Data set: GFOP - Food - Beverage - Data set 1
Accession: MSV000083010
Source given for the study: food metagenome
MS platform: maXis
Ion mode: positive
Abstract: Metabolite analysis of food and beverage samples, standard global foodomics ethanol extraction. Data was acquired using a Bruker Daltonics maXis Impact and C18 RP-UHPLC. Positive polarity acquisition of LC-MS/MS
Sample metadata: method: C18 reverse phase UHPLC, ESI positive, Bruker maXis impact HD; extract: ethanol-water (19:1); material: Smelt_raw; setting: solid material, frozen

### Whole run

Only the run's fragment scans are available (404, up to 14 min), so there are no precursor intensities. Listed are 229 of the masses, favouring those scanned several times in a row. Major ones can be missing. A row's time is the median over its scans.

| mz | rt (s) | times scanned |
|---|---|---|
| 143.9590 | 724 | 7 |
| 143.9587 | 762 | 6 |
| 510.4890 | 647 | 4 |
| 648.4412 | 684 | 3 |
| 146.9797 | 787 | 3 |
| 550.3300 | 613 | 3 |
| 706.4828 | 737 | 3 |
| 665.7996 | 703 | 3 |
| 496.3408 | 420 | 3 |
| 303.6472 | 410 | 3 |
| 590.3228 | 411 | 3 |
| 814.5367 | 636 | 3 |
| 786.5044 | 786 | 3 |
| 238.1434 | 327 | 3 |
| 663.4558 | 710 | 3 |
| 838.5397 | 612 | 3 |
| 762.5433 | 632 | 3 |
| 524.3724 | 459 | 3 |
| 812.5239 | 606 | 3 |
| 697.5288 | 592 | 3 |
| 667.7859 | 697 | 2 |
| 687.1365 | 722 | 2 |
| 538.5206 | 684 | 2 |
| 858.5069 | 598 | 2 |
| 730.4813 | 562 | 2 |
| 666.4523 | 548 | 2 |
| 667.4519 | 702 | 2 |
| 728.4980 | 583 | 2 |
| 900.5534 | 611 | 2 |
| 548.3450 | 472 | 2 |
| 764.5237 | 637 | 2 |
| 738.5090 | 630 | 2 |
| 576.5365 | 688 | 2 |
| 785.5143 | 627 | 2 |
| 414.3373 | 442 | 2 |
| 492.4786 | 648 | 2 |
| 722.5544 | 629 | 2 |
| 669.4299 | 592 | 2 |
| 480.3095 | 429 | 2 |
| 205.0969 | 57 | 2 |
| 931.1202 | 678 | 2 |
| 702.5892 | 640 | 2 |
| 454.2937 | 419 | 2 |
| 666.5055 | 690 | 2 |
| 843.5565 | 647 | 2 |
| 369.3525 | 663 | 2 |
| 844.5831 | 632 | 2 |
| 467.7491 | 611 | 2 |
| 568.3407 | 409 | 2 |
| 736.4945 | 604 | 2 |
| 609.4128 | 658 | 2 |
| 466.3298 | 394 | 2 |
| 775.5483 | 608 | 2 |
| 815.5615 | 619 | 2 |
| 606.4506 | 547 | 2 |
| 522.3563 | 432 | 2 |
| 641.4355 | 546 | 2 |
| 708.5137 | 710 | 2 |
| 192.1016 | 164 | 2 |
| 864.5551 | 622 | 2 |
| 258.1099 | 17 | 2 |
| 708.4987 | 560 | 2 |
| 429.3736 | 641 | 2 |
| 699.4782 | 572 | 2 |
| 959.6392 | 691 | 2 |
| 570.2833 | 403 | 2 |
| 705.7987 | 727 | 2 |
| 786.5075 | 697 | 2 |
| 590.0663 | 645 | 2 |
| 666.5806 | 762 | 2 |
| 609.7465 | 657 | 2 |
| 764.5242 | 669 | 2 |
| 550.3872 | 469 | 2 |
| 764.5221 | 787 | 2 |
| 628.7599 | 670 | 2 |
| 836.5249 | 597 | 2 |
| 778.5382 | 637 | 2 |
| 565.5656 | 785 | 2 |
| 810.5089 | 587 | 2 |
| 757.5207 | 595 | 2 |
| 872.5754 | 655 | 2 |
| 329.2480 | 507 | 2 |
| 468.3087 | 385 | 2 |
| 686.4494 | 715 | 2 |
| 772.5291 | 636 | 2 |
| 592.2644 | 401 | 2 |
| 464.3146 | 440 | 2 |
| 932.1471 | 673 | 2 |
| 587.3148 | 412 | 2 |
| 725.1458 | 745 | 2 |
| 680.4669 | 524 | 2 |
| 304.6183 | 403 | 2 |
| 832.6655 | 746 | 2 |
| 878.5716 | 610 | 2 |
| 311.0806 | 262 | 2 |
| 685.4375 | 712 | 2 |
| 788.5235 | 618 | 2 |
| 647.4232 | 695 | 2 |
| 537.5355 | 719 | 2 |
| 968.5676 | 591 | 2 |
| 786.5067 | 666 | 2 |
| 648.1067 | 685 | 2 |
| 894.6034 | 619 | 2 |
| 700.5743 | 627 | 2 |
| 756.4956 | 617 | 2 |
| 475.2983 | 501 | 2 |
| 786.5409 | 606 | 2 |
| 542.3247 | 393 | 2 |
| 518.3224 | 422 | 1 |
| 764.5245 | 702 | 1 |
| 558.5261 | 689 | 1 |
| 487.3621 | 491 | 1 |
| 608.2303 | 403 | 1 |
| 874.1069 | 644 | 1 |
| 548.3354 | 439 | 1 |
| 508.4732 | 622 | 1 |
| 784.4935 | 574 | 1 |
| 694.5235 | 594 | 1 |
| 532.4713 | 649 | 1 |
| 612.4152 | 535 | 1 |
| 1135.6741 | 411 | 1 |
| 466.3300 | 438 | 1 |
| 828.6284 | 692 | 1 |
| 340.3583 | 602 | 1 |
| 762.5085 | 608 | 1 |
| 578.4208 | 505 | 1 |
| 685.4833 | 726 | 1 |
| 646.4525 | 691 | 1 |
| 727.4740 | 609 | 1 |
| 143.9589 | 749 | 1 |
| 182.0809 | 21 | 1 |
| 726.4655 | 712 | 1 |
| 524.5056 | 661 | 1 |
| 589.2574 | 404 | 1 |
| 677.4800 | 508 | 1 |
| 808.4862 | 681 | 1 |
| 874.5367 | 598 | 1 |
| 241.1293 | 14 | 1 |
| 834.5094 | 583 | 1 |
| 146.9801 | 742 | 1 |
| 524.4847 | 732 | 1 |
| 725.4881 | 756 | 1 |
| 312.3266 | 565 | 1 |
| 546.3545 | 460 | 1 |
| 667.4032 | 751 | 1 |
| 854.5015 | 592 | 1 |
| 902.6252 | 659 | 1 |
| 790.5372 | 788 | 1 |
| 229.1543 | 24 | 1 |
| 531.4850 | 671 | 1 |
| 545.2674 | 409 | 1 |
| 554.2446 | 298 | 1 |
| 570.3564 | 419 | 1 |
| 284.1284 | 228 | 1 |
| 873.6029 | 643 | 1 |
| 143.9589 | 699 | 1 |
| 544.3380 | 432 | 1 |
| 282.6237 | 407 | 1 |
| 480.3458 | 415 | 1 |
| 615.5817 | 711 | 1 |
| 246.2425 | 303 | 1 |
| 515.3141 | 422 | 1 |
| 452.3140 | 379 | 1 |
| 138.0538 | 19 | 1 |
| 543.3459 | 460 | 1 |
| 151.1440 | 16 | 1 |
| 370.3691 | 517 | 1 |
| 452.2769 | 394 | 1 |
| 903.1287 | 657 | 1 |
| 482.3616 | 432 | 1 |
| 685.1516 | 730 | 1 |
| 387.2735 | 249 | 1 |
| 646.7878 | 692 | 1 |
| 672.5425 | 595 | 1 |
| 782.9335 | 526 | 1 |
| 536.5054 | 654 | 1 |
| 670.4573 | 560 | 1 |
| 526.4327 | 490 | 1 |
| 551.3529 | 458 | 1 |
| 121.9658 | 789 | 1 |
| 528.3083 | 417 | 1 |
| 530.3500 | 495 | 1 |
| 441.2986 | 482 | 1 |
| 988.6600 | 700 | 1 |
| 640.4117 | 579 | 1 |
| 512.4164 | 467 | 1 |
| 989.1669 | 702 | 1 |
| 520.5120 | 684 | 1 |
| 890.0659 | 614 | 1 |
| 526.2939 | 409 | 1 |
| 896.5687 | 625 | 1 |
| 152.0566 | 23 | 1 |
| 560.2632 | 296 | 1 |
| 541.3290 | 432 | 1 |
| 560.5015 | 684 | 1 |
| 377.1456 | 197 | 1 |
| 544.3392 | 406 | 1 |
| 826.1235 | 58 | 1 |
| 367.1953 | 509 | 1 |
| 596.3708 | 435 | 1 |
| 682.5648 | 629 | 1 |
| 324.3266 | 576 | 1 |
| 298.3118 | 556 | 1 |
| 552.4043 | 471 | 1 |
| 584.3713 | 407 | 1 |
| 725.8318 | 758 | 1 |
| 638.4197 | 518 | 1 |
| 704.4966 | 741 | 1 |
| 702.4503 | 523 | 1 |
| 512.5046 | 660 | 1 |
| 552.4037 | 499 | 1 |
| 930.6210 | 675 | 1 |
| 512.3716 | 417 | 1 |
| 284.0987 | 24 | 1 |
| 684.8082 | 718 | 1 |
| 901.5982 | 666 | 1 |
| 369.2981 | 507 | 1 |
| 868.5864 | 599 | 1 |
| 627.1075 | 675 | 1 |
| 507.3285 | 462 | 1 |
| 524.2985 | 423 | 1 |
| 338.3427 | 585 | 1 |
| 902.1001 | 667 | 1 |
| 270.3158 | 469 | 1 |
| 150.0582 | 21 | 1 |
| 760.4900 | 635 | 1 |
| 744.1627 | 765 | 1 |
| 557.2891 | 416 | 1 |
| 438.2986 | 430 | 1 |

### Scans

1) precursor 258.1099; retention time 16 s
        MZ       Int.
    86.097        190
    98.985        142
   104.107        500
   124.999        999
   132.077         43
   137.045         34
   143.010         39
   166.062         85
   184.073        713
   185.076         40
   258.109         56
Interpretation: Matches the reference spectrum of Glycero-3-phosphocholine. Formula C8H20NO6P, ion [M+H]+, structure C[N+](C)(C)CCOP(=O)([O-])OCC(O)CO.
Peak formulas, by exact mass:
  86.097: C5H12N+
  98.985: H4O4P+
  104.107: C5H14NO+ choline
  124.999: C2H6O4P+
  166.062: C5H13NO3P+ (piece *P(=O)([O-])OCC[N+](C)(C)C)
  258.109: precursor

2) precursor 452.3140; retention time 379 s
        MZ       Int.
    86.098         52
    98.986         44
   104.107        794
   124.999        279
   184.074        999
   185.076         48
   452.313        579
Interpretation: A weak lead: LPC O-14:1, C22H46NO6P, [M+H]+. (p = 0.57).
Peak formulas, by exact mass:
  104.107: C5H14NO+
  124.999: C2H6O4P+
  452.313: precursor

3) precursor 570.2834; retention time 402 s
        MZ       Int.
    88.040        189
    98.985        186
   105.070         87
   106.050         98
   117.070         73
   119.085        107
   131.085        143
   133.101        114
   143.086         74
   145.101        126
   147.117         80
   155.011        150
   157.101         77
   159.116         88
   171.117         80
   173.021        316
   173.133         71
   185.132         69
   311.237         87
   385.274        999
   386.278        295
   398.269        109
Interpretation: Lipid LPS 22:6 (C28H44NO9P, [M+H]+), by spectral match.
Peak formulas, by exact mass:
  98.985: H4O4P+
  105.070: C8H9+
  106.050: C3H8NO3+
  117.070: C9H9+
  119.085: C9H11+
  131.085: C10H11+
  133.101: C10H13+
  143.086: C11H11+
  145.101: C11H13+
  147.117: C11H15+
  155.011: C3H8O5P+
  157.101: C12H13+
  159.116: C12H15+
  171.117: C13H15+
  173.021: C3H10O6P+
  173.133: C13H17+
  185.132: C14H17+
  311.237: C22H31O+
  385.274: C25H37O3+

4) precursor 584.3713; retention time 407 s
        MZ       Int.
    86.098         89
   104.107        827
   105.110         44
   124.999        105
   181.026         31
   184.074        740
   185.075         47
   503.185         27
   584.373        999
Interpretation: Fragments are those of a lysophosphatidylcholine. Mass fits LPC 23:5, C31H54NO7P, as [M+H]+.
Peak formulas, by exact mass:
  104.107: C5H14NO+
  124.999: C2H6O4P+
  584.373: precursor

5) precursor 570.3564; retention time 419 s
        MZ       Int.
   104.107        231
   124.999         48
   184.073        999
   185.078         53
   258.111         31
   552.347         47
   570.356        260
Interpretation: Level 3: LPC 22:5 | C30H52NO7P | [M+H]+.
Peak formulas, by exact mass:
  104.107: C5H14NO+
  124.999: C2H6O4P+
  552.347: C30H51NO6P+ loss of H2O
  570.356: precursor

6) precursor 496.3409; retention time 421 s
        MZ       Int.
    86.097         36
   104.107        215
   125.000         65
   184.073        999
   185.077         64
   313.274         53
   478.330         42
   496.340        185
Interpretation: Lipid: LPC 16:0 (C24H50NO7P, [M+H]+).
Peak formulas, by exact mass:
  104.107: C5H14NO+
  125.000: C2H6O4P+
  313.274: C19H37O3+
  478.330: C24H49NO6P+ loss of H2O
  496.340: precursor

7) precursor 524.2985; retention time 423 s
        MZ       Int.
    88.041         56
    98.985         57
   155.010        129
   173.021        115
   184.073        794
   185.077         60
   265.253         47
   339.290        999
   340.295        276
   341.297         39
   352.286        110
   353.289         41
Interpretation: Lipid LPS 18:1 (C24H46NO9P, [M+H]+); chains and positions are not fixed. (p = 0.99).
Peak formulas, by exact mass:
  98.985: H4O4P+
  155.010: C3H8O5P+
  173.021: C3H10O6P+
  265.253: C18H33O+
  339.290: C21H39O3+
  352.286: C21H38NO3+

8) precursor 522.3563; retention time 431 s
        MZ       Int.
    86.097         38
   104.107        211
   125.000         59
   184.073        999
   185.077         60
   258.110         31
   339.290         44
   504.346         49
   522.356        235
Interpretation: Level 3: LPC 18:1 | C26H52NO7P | [M+H]+.
Peak formulas, by exact mass:
  104.107: C5H14NO+
  125.000: C2H6O4P+
  339.290: C21H39O3+
  504.346: C26H51NO6P+ loss of H2O
  522.356: precursor

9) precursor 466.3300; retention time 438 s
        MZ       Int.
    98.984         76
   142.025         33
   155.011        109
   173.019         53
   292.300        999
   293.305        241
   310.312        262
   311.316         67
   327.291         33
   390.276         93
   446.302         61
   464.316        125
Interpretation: Likely the lipid LPE O-18:1 (C23H48NO6P, [M+H]+). (p = 0.89).
Peak formulas, by exact mass:
  98.984: H4O4P+
  155.011: C3H8O5P+
  292.300: C20H38N+
  310.312: C20H40NO+
  390.276: C20H41NO4P+ loss of C3H8O2

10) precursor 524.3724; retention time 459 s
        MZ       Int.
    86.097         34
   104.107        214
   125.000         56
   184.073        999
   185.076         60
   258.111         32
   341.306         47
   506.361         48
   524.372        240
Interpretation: LPC 18:0, C26H54NO7P, [M+H]+; lysophosphatidylcholine by its class-specific fragments. The spectrum gives chain length, not branching or attachment site.
Peak formulas, by exact mass:
  104.107: C5H14NO+
  125.000: C2H6O4P+
  341.306: C21H41O3+
  506.361: C26H53NO6P+ loss of H2O
  524.372: precursor

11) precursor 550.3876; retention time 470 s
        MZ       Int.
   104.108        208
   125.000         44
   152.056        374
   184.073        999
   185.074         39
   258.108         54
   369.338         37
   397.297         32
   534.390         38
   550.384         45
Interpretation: Level 3: LPC 20:1 | C28H56NO7P | [M+H]+.
Peak formulas, by exact mass:
  104.108: C5H14NO+
  125.000: C2H6O4P+
  550.384: precursor

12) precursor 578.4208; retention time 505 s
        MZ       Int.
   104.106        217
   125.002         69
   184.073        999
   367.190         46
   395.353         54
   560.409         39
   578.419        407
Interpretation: lysophosphatidylcholine; LPC 22:1; C30H60NO7P; [M+H]+.
Peak formulas, by exact mass:
  367.190: C16H32O7P+
  395.353: C25H47O3+
  578.419: precursor

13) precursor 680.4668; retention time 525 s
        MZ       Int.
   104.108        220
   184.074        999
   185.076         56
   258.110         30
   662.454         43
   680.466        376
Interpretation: Lipid: PC O-30:6 (C38H66NO7P, [M+H]+).
Peak formulas, by exact mass:
  104.108: C5H14NO+
  662.454: C38H65NO6P+ loss of H2O
  680.466: precursor

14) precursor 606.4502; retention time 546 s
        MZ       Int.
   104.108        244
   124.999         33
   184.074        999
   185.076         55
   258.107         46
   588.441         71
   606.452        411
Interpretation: LPC 24:1, C32H64NO7P, [M+H]+; lysophosphatidylcholine by its class-specific fragments.
Peak formulas, by exact mass:
  588.441: C32H63NO6P+ loss of H2O
  606.452: precursor

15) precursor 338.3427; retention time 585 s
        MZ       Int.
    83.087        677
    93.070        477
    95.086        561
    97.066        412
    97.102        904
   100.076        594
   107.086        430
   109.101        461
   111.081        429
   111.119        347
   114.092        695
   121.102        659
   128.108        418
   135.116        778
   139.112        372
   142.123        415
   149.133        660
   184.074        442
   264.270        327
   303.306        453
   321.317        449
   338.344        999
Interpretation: C22H43NO, seen as [M+H]+: FA 22:1 amide.
Peak formulas, by exact mass:
  93.070: C7H9+
  95.086: C7H11+
  97.066: C6H9O+
  97.102: C7H13+
  100.076: C5H10NO+
  107.086: C8H11+
  109.101: C8H13+
  111.081: C7H11O+
  114.092: C6H12NO+
  121.102: C9H13+
  128.108: C7H14NO+
  135.116: C10H15+
  139.112: C9H15O+
  142.123: C8H16NO+
  149.133: C11H17+
  303.306: C22H39+ loss of H2O + NH3
  321.317: C22H41O+ loss of NH3
  338.344: precursor

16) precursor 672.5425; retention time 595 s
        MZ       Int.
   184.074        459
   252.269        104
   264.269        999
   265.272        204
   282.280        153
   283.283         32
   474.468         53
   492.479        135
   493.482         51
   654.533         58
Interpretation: [M+H]+ of HexCer 18:1;O2/14:0, C38H73NO8 (rule-based lipid annotation).
Peak formulas, by exact mass:
  252.269: C17H34N+
  264.269: C18H34N+
  282.280: C18H36NO+
  474.468: C32H60NO+
  492.479: C32H62NO2+
  654.533: C38H72NO7+ loss of H2O

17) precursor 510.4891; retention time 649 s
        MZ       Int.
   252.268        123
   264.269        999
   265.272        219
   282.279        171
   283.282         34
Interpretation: ceramide; Cer 18:1;O2/14:0; C32H63NO3; [M+H]+. Double-bond positions are not determined.
Peak formulas, by exact mass:
  252.268: C17H34N+
  264.269: C18H34N+
  282.279: C18H36NO+

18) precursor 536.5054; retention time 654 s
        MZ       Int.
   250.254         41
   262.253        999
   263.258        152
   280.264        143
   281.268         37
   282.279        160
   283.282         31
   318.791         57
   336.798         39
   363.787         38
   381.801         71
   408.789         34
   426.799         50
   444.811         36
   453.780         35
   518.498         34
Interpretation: A weak lead: Cer 34:2;O2, C34H65NO3, [M+H]+. This ion alone may not settle the call. (p = 0.56).
Peak formulas, by exact mass:
  250.254: C17H32N+
  262.253: C18H32N+
  280.264: C18H34NO+
  282.279: C18H36NO+

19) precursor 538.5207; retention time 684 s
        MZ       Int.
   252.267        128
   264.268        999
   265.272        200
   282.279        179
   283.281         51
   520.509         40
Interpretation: Cer 18:1;O2/16:0, C34H67NO3, [M+H]+; ceramide by its class-specific fragments.
Peak formulas, by exact mass:
  264.268: C18H34N+
  282.279: C18H36NO+
  520.509: C34H66NO2+ loss of H2O

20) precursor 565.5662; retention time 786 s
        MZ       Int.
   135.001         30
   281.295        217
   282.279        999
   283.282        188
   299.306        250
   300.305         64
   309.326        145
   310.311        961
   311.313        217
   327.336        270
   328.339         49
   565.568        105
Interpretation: Tentatively N-[2-(hexadecanoylamino)ethyl]octadecanamide, CCCCCCCCCCCCCCCCCC(=O)NCCNC(=O)CCCCCCCCCCCCCCC or a related isomer (C36H72N2O2, [M+H]+). (p = 0.64).
Peak formulas, by exact mass:
  281.295: C18H37N2+
  282.279: C18H36NO+
  299.306: C18H39N2O+
  309.326: C20H41N2+
  310.311: C20H40NO+
  327.336: C20H43N2O+
  565.568: precursor

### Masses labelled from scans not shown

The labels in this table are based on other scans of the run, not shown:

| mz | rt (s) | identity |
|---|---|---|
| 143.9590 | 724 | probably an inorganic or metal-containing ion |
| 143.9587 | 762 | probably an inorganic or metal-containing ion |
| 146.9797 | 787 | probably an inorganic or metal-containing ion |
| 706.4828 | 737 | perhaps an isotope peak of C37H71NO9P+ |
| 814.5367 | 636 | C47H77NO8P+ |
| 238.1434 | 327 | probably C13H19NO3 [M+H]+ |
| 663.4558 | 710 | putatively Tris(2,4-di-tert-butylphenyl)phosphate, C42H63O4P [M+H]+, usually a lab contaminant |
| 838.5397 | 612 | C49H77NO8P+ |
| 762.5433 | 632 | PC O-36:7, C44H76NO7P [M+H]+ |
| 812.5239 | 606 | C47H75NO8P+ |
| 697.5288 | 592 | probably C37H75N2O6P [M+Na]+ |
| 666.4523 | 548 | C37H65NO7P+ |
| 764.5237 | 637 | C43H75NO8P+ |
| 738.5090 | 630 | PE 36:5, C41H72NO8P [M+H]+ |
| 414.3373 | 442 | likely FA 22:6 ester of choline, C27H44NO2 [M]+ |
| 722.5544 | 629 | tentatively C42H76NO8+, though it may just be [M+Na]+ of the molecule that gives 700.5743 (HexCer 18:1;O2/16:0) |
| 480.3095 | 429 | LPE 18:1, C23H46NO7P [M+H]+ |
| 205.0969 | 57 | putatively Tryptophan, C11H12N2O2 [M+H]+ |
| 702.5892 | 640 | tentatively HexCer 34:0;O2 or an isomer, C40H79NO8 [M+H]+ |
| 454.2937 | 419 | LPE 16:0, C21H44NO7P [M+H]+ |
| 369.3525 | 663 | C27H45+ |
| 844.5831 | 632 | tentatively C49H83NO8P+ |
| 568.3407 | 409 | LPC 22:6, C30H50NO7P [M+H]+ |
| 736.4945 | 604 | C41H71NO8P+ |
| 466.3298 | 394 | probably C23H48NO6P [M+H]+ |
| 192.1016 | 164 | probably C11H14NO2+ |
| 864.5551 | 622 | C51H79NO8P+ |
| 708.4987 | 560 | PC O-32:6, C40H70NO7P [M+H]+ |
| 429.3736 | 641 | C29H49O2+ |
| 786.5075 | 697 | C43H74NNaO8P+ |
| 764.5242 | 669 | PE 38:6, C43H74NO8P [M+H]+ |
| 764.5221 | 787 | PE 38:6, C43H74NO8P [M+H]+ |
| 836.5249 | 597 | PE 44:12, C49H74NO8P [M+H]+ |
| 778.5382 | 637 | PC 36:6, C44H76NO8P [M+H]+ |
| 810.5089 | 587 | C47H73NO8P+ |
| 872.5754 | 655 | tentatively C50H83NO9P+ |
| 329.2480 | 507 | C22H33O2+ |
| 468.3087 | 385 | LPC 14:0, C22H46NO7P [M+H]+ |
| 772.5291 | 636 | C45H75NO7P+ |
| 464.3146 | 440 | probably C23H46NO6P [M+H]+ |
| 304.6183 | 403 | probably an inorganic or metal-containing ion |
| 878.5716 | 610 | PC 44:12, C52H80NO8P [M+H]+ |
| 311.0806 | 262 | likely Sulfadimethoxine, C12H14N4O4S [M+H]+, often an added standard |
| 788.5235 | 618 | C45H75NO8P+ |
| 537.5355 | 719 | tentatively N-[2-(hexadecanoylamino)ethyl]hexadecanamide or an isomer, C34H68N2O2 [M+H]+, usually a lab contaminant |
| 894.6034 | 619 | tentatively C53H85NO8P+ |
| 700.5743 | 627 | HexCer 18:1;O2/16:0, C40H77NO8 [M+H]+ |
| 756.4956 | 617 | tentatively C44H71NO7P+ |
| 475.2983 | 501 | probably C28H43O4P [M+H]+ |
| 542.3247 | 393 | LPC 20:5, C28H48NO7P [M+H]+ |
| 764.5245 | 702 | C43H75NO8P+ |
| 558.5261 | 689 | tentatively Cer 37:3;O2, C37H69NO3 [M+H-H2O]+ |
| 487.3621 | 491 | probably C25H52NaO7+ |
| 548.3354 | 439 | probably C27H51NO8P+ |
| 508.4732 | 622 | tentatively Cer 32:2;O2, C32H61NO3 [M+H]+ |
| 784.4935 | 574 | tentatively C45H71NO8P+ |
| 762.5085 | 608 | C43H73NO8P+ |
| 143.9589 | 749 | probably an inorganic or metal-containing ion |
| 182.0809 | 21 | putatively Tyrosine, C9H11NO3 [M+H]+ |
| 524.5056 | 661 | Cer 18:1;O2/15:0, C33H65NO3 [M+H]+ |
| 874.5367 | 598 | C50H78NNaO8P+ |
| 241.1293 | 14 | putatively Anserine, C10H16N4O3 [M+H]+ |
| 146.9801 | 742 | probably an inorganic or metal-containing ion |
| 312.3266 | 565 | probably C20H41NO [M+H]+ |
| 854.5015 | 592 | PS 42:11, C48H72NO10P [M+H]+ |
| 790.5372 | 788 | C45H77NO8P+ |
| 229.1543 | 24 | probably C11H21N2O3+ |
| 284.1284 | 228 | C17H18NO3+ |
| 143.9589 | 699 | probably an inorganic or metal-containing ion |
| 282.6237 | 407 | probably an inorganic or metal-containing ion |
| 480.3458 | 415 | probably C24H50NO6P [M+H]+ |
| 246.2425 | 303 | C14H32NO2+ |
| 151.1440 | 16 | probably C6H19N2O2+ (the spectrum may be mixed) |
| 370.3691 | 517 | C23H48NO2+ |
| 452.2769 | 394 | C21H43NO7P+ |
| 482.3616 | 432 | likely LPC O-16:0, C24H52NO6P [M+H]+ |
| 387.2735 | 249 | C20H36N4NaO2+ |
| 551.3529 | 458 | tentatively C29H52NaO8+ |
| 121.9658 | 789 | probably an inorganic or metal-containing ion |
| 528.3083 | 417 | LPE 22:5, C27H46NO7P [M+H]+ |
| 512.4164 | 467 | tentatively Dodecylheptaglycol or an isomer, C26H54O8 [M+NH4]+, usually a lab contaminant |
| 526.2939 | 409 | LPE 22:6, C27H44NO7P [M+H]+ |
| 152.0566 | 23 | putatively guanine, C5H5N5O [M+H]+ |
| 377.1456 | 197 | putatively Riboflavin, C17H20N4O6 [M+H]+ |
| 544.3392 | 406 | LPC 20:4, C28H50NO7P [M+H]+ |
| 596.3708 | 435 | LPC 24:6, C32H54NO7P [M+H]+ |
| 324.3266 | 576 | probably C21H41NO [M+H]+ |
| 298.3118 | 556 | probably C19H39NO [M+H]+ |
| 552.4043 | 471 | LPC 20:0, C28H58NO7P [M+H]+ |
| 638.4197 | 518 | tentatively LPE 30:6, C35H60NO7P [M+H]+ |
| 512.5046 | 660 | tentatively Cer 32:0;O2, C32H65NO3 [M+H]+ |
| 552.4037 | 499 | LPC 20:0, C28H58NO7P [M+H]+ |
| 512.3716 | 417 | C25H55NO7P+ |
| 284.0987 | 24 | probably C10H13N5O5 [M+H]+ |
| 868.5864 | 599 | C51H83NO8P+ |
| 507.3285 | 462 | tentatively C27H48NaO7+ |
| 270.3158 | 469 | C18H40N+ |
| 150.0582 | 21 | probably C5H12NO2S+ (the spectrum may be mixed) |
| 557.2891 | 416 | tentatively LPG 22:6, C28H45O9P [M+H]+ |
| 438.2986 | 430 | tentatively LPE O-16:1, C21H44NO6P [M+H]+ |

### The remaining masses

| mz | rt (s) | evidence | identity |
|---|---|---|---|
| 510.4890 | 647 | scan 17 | Cer 18:1;O2/14:0, C32H63NO3 [M+H]+ |
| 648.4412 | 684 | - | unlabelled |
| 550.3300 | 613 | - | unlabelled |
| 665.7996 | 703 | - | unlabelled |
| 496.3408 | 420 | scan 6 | LPC 16:0, C24H50NO7P [M+H]+ |
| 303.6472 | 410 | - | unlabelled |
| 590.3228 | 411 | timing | probably [M+Na]+ of the molecule that gives 568.3407 (LPC 22:6) |
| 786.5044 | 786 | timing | probably [M+Na]+ of the molecule that gives 764.5221 (PE 38:6) |
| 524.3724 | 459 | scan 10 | LPC 18:0, C26H54NO7P [M+H]+ |
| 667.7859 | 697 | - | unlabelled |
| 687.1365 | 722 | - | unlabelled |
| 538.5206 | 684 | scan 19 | Cer 18:1;O2/16:0, C34H67NO3 [M+H]+ |
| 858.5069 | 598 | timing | probably [M+Na]+ of the molecule that gives 836.5249 (PE 44:12) |
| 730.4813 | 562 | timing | probably [M+Na]+ of the molecule that gives 708.4987 (PC O-32:6) |
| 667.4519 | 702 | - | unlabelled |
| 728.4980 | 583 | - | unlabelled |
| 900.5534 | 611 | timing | probably [M+Na]+ of the molecule that gives 878.5716 (PC 44:12) |
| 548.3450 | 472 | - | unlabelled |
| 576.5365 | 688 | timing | probably [M+H]+ of the molecule that gives 558.5261 (tentatively Cer 37:3;O2) |
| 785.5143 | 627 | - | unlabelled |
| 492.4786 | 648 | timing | probably [M+H-H2O]+ of the molecule that gives 510.4890 (Cer 18:1;O2/14:0) |
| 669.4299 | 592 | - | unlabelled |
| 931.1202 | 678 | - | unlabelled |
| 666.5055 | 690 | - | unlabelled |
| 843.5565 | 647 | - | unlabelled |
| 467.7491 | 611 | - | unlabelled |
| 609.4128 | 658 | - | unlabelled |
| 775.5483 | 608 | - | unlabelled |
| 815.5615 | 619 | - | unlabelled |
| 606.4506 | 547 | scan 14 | LPC 24:1, C32H64NO7P [M+H]+ |
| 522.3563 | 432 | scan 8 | LPC 18:1, C26H52NO7P [M+H]+ |
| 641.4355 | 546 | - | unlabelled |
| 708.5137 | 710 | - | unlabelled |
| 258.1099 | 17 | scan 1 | putatively Glycero-3-phosphocholine, C8H20NO6P [M+H]+ |
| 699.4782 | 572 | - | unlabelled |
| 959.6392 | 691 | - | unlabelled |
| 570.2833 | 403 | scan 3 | putatively LPS 22:6, C28H44NO9P [M+H]+ |
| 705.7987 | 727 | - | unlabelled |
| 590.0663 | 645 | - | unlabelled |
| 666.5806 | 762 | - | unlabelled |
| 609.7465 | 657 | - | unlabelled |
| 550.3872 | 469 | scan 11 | LPC 20:1, C28H56NO7P [M+H]+ |
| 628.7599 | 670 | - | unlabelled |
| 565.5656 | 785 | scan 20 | tentatively N-[2-(hexadecanoylamino)ethyl]octadecanamide or an isomer, C36H72N2O2 [M+H]+, usually a lab contaminant |
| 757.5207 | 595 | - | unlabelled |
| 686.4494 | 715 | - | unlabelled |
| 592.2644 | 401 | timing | probably [M+Na]+ of the molecule that gives 570.2833 (putatively LPS 22:6) |
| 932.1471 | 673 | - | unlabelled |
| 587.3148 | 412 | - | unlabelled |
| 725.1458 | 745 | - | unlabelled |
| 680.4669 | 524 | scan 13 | PC O-30:6, C38H66NO7P [M+H]+ |
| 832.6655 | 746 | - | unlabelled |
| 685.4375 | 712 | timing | probably [M+Na]+ of the molecule that gives 663.4558 (putatively Tris(2,4-di-tert-butylphenyl)phosphate), usually a lab contaminant |
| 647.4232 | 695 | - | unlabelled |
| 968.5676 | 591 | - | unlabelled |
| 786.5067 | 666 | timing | probably [M+Na]+ of the molecule that gives 764.5242 (PE 38:6) |
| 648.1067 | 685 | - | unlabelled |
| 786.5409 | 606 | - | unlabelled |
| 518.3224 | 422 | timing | probably [M+Na]+ of the molecule that gives 496.3408 (LPC 16:0) |
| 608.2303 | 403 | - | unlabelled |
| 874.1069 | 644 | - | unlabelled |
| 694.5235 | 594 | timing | probably [M+Na]+ of the molecule that gives 672.5425 (HexCer 18:1;O2/14:0) |
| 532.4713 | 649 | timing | probably [M+Na]+ of the molecule that gives 510.4890 (Cer 18:1;O2/14:0) |
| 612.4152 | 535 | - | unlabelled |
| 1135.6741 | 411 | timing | probably [2M+H]+ of the molecule that gives 568.3407 (LPC 22:6) |
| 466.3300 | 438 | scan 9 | likely LPE O-18:1, C23H48NO6P [M+H]+ |
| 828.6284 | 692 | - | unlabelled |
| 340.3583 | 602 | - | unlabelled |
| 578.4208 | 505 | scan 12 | LPC 22:1, C30H60NO7P [M+H]+ |
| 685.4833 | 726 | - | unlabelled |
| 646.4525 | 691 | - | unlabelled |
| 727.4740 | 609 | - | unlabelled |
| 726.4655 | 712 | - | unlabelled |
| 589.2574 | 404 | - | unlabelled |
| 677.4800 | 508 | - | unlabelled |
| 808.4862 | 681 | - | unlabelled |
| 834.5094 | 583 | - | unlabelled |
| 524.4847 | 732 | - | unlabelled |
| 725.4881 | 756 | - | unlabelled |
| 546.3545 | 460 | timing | probably [M+Na]+ of the molecule that gives 524.3724 (LPC 18:0) |
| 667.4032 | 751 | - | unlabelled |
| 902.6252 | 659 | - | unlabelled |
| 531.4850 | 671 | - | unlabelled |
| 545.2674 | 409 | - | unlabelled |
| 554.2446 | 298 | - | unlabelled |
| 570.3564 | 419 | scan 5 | LPC 22:5, C30H52NO7P [M+H]+ |
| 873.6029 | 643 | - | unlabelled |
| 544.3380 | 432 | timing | probably [M+Na]+ of the molecule that gives 522.3563 (LPC 18:1) |
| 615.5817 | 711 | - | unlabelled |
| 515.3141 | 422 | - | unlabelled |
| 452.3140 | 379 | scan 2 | tentatively LPC O-14:1, C22H46NO6P [M+H]+ |
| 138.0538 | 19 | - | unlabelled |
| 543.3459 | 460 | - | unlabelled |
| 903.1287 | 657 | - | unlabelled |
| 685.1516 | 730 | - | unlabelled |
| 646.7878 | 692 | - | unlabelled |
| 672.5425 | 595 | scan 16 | HexCer 18:1;O2/14:0, C38H73NO8 [M+H]+ |
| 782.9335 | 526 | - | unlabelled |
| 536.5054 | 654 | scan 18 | tentatively Cer 34:2;O2, C34H65NO3 [M+H]+ |
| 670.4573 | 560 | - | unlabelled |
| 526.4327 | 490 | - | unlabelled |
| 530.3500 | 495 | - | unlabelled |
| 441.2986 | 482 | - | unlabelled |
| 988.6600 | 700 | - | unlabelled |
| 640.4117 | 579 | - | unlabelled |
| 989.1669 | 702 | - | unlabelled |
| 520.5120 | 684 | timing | probably [M+H-H2O]+ of the molecule that gives 538.5206 (Cer 18:1;O2/16:0) |
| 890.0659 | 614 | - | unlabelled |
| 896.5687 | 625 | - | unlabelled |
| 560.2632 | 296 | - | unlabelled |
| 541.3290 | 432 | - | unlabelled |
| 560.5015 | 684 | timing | probably [M+Na]+ of the molecule that gives 538.5206 (Cer 18:1;O2/16:0) |
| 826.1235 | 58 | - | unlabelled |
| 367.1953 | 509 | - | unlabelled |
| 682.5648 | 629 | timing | probably [M+H-H2O]+ of the molecule that gives 700.5743 (HexCer 18:1;O2/16:0) |
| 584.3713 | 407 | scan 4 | LPC 23:5, C31H54NO7P [M+H]+ |
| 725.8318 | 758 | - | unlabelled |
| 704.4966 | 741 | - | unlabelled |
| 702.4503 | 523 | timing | probably [M+Na]+ of the molecule that gives 680.4669 (PC O-30:6) |
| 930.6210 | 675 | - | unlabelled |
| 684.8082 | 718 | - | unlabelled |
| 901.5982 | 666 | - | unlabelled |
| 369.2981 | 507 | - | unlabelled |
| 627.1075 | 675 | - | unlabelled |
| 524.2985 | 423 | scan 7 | LPS 18:1, C24H46NO9P [M+H]+ |
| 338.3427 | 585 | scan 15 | putatively FA 22:1 amide, C22H43NO [M+H]+, usually a lab contaminant |
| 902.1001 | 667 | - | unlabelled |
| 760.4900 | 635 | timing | probably [M+Na]+ of the molecule that gives 738.5090 (PE 36:5) |
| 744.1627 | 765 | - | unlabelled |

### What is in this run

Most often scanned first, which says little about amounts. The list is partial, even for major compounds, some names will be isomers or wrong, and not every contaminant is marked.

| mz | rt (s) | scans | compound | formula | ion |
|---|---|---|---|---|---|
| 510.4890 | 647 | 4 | Cer 18:1;O2/14:0 | C32H63NO3 | [M+H]+ |
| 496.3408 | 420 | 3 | LPC 16:0 | C24H50NO7P | [M+H]+ |
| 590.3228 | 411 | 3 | LPC 22:6 | C30H50NO7P | probably [M+Na]+ |
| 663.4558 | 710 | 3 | putatively Tris(2,4-di-tert-butylphenyl)phosphate, usually a lab contaminant | C42H63O4P | [M+H]+ |
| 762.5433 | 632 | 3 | PC O-36:7 | C44H76NO7P | [M+H]+ |
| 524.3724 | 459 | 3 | LPC 18:0 | C26H54NO7P | [M+H]+ |
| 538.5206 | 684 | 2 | Cer 18:1;O2/16:0 | C34H67NO3 | [M+H]+ |
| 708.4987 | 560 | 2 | PC O-32:6 | C40H70NO7P | [M+H]+ |
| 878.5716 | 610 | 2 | PC 44:12 | C52H80NO8P | [M+H]+ |
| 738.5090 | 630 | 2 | PE 36:5 | C41H72NO8P | [M+H]+ |
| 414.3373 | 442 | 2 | likely FA 22:6 ester of choline | C27H44NO2 | [M]+ |
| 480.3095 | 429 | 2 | LPE 18:1 | C23H46NO7P | [M+H]+ |
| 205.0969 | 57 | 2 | putatively Tryptophan | C11H12N2O2 | [M+H]+ |
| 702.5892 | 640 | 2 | tentatively HexCer 34:0;O2 or an isomer | C40H79NO8 | [M+H]+ |
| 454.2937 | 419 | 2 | LPE 16:0 | C21H44NO7P | [M+H]+ |
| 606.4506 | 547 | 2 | LPC 24:1 | C32H64NO7P | [M+H]+ |
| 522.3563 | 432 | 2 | LPC 18:1 | C26H52NO7P | [M+H]+ |
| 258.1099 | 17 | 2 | putatively Glycero-3-phosphocholine | C8H20NO6P | [M+H]+ |
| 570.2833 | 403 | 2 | putatively LPS 22:6 | C28H44NO9P | [M+H]+ |
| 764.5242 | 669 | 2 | PE 38:6 | C43H74NO8P | [M+H]+ |
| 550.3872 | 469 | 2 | LPC 20:1 | C28H56NO7P | [M+H]+ |
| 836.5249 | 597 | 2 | PE 44:12 | C49H74NO8P | [M+H]+ |
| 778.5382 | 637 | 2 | PC 36:6 | C44H76NO8P | [M+H]+ |
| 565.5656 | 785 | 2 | tentatively N-[2-(hexadecanoylamino)ethyl]octadecanamide or an isomer, usually a lab contaminant | C36H72N2O2 | [M+H]+ |
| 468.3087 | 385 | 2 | LPC 14:0 | C22H46NO7P | [M+H]+ |
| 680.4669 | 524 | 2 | PC O-30:6 | C38H66NO7P | [M+H]+ |
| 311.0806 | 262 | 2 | likely Sulfadimethoxine, often an added standard | C12H14N4O4S | [M+H]+ |
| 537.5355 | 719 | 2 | tentatively N-[2-(hexadecanoylamino)ethyl]hexadecanamide or an isomer, usually a lab contaminant | C34H68N2O2 | [M+H]+ |
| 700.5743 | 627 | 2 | HexCer 18:1;O2/16:0 | C40H77NO8 | [M+H]+ |
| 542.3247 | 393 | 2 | LPC 20:5 | C28H48NO7P | [M+H]+ |
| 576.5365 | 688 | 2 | tentatively Cer 37:3;O2 | C37H69NO3 | probably [M+H]+ |
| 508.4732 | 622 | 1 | tentatively Cer 32:2;O2 | C32H61NO3 | [M+H]+ |
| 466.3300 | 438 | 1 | likely LPE O-18:1 | C23H48NO6P | [M+H]+ |
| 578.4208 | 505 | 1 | LPC 22:1 | C30H60NO7P | [M+H]+ |
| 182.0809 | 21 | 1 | putatively Tyrosine | C9H11NO3 | [M+H]+ |
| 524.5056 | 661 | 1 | Cer 18:1;O2/15:0 | C33H65NO3 | [M+H]+ |
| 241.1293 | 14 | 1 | putatively Anserine | C10H16N4O3 | [M+H]+ |
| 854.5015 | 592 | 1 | PS 42:11 | C48H72NO10P | [M+H]+ |
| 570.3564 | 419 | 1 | LPC 22:5 | C30H52NO7P | [M+H]+ |
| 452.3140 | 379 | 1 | tentatively LPC O-14:1 | C22H46NO6P | [M+H]+ |
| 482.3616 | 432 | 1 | likely LPC O-16:0 | C24H52NO6P | [M+H]+ |
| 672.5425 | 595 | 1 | HexCer 18:1;O2/14:0 | C38H73NO8 | [M+H]+ |
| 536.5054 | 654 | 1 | tentatively Cer 34:2;O2 | C34H65NO3 | [M+H]+ |
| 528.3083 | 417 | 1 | LPE 22:5 | C27H46NO7P | [M+H]+ |
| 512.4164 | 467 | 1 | tentatively Dodecylheptaglycol or an isomer, usually a lab contaminant | C26H54O8 | [M+NH4]+ |
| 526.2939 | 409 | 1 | LPE 22:6 | C27H44NO7P | [M+H]+ |
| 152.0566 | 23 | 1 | putatively guanine | C5H5N5O | [M+H]+ |
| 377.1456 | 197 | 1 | putatively Riboflavin | C17H20N4O6 | [M+H]+ |
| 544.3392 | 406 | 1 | LPC 20:4 | C28H50NO7P | [M+H]+ |
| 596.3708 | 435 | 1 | LPC 24:6 | C32H54NO7P | [M+H]+ |
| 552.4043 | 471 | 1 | LPC 20:0 | C28H58NO7P | [M+H]+ |
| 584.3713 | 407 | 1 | LPC 23:5 | C31H54NO7P | [M+H]+ |
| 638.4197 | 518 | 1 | tentatively LPE 30:6 | C35H60NO7P | [M+H]+ |
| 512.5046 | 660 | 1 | tentatively Cer 32:0;O2 | C32H65NO3 | [M+H]+ |
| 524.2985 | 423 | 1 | LPS 18:1 | C24H46NO9P | [M+H]+ |
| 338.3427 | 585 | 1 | putatively FA 22:1 amide, usually a lab contaminant | C22H43NO | [M+H]+ |
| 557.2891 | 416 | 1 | tentatively LPG 22:6 | C28H45O9P | [M+H]+ |
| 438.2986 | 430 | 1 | tentatively LPE O-16:1 | C21H44NO6P | [M+H]+ |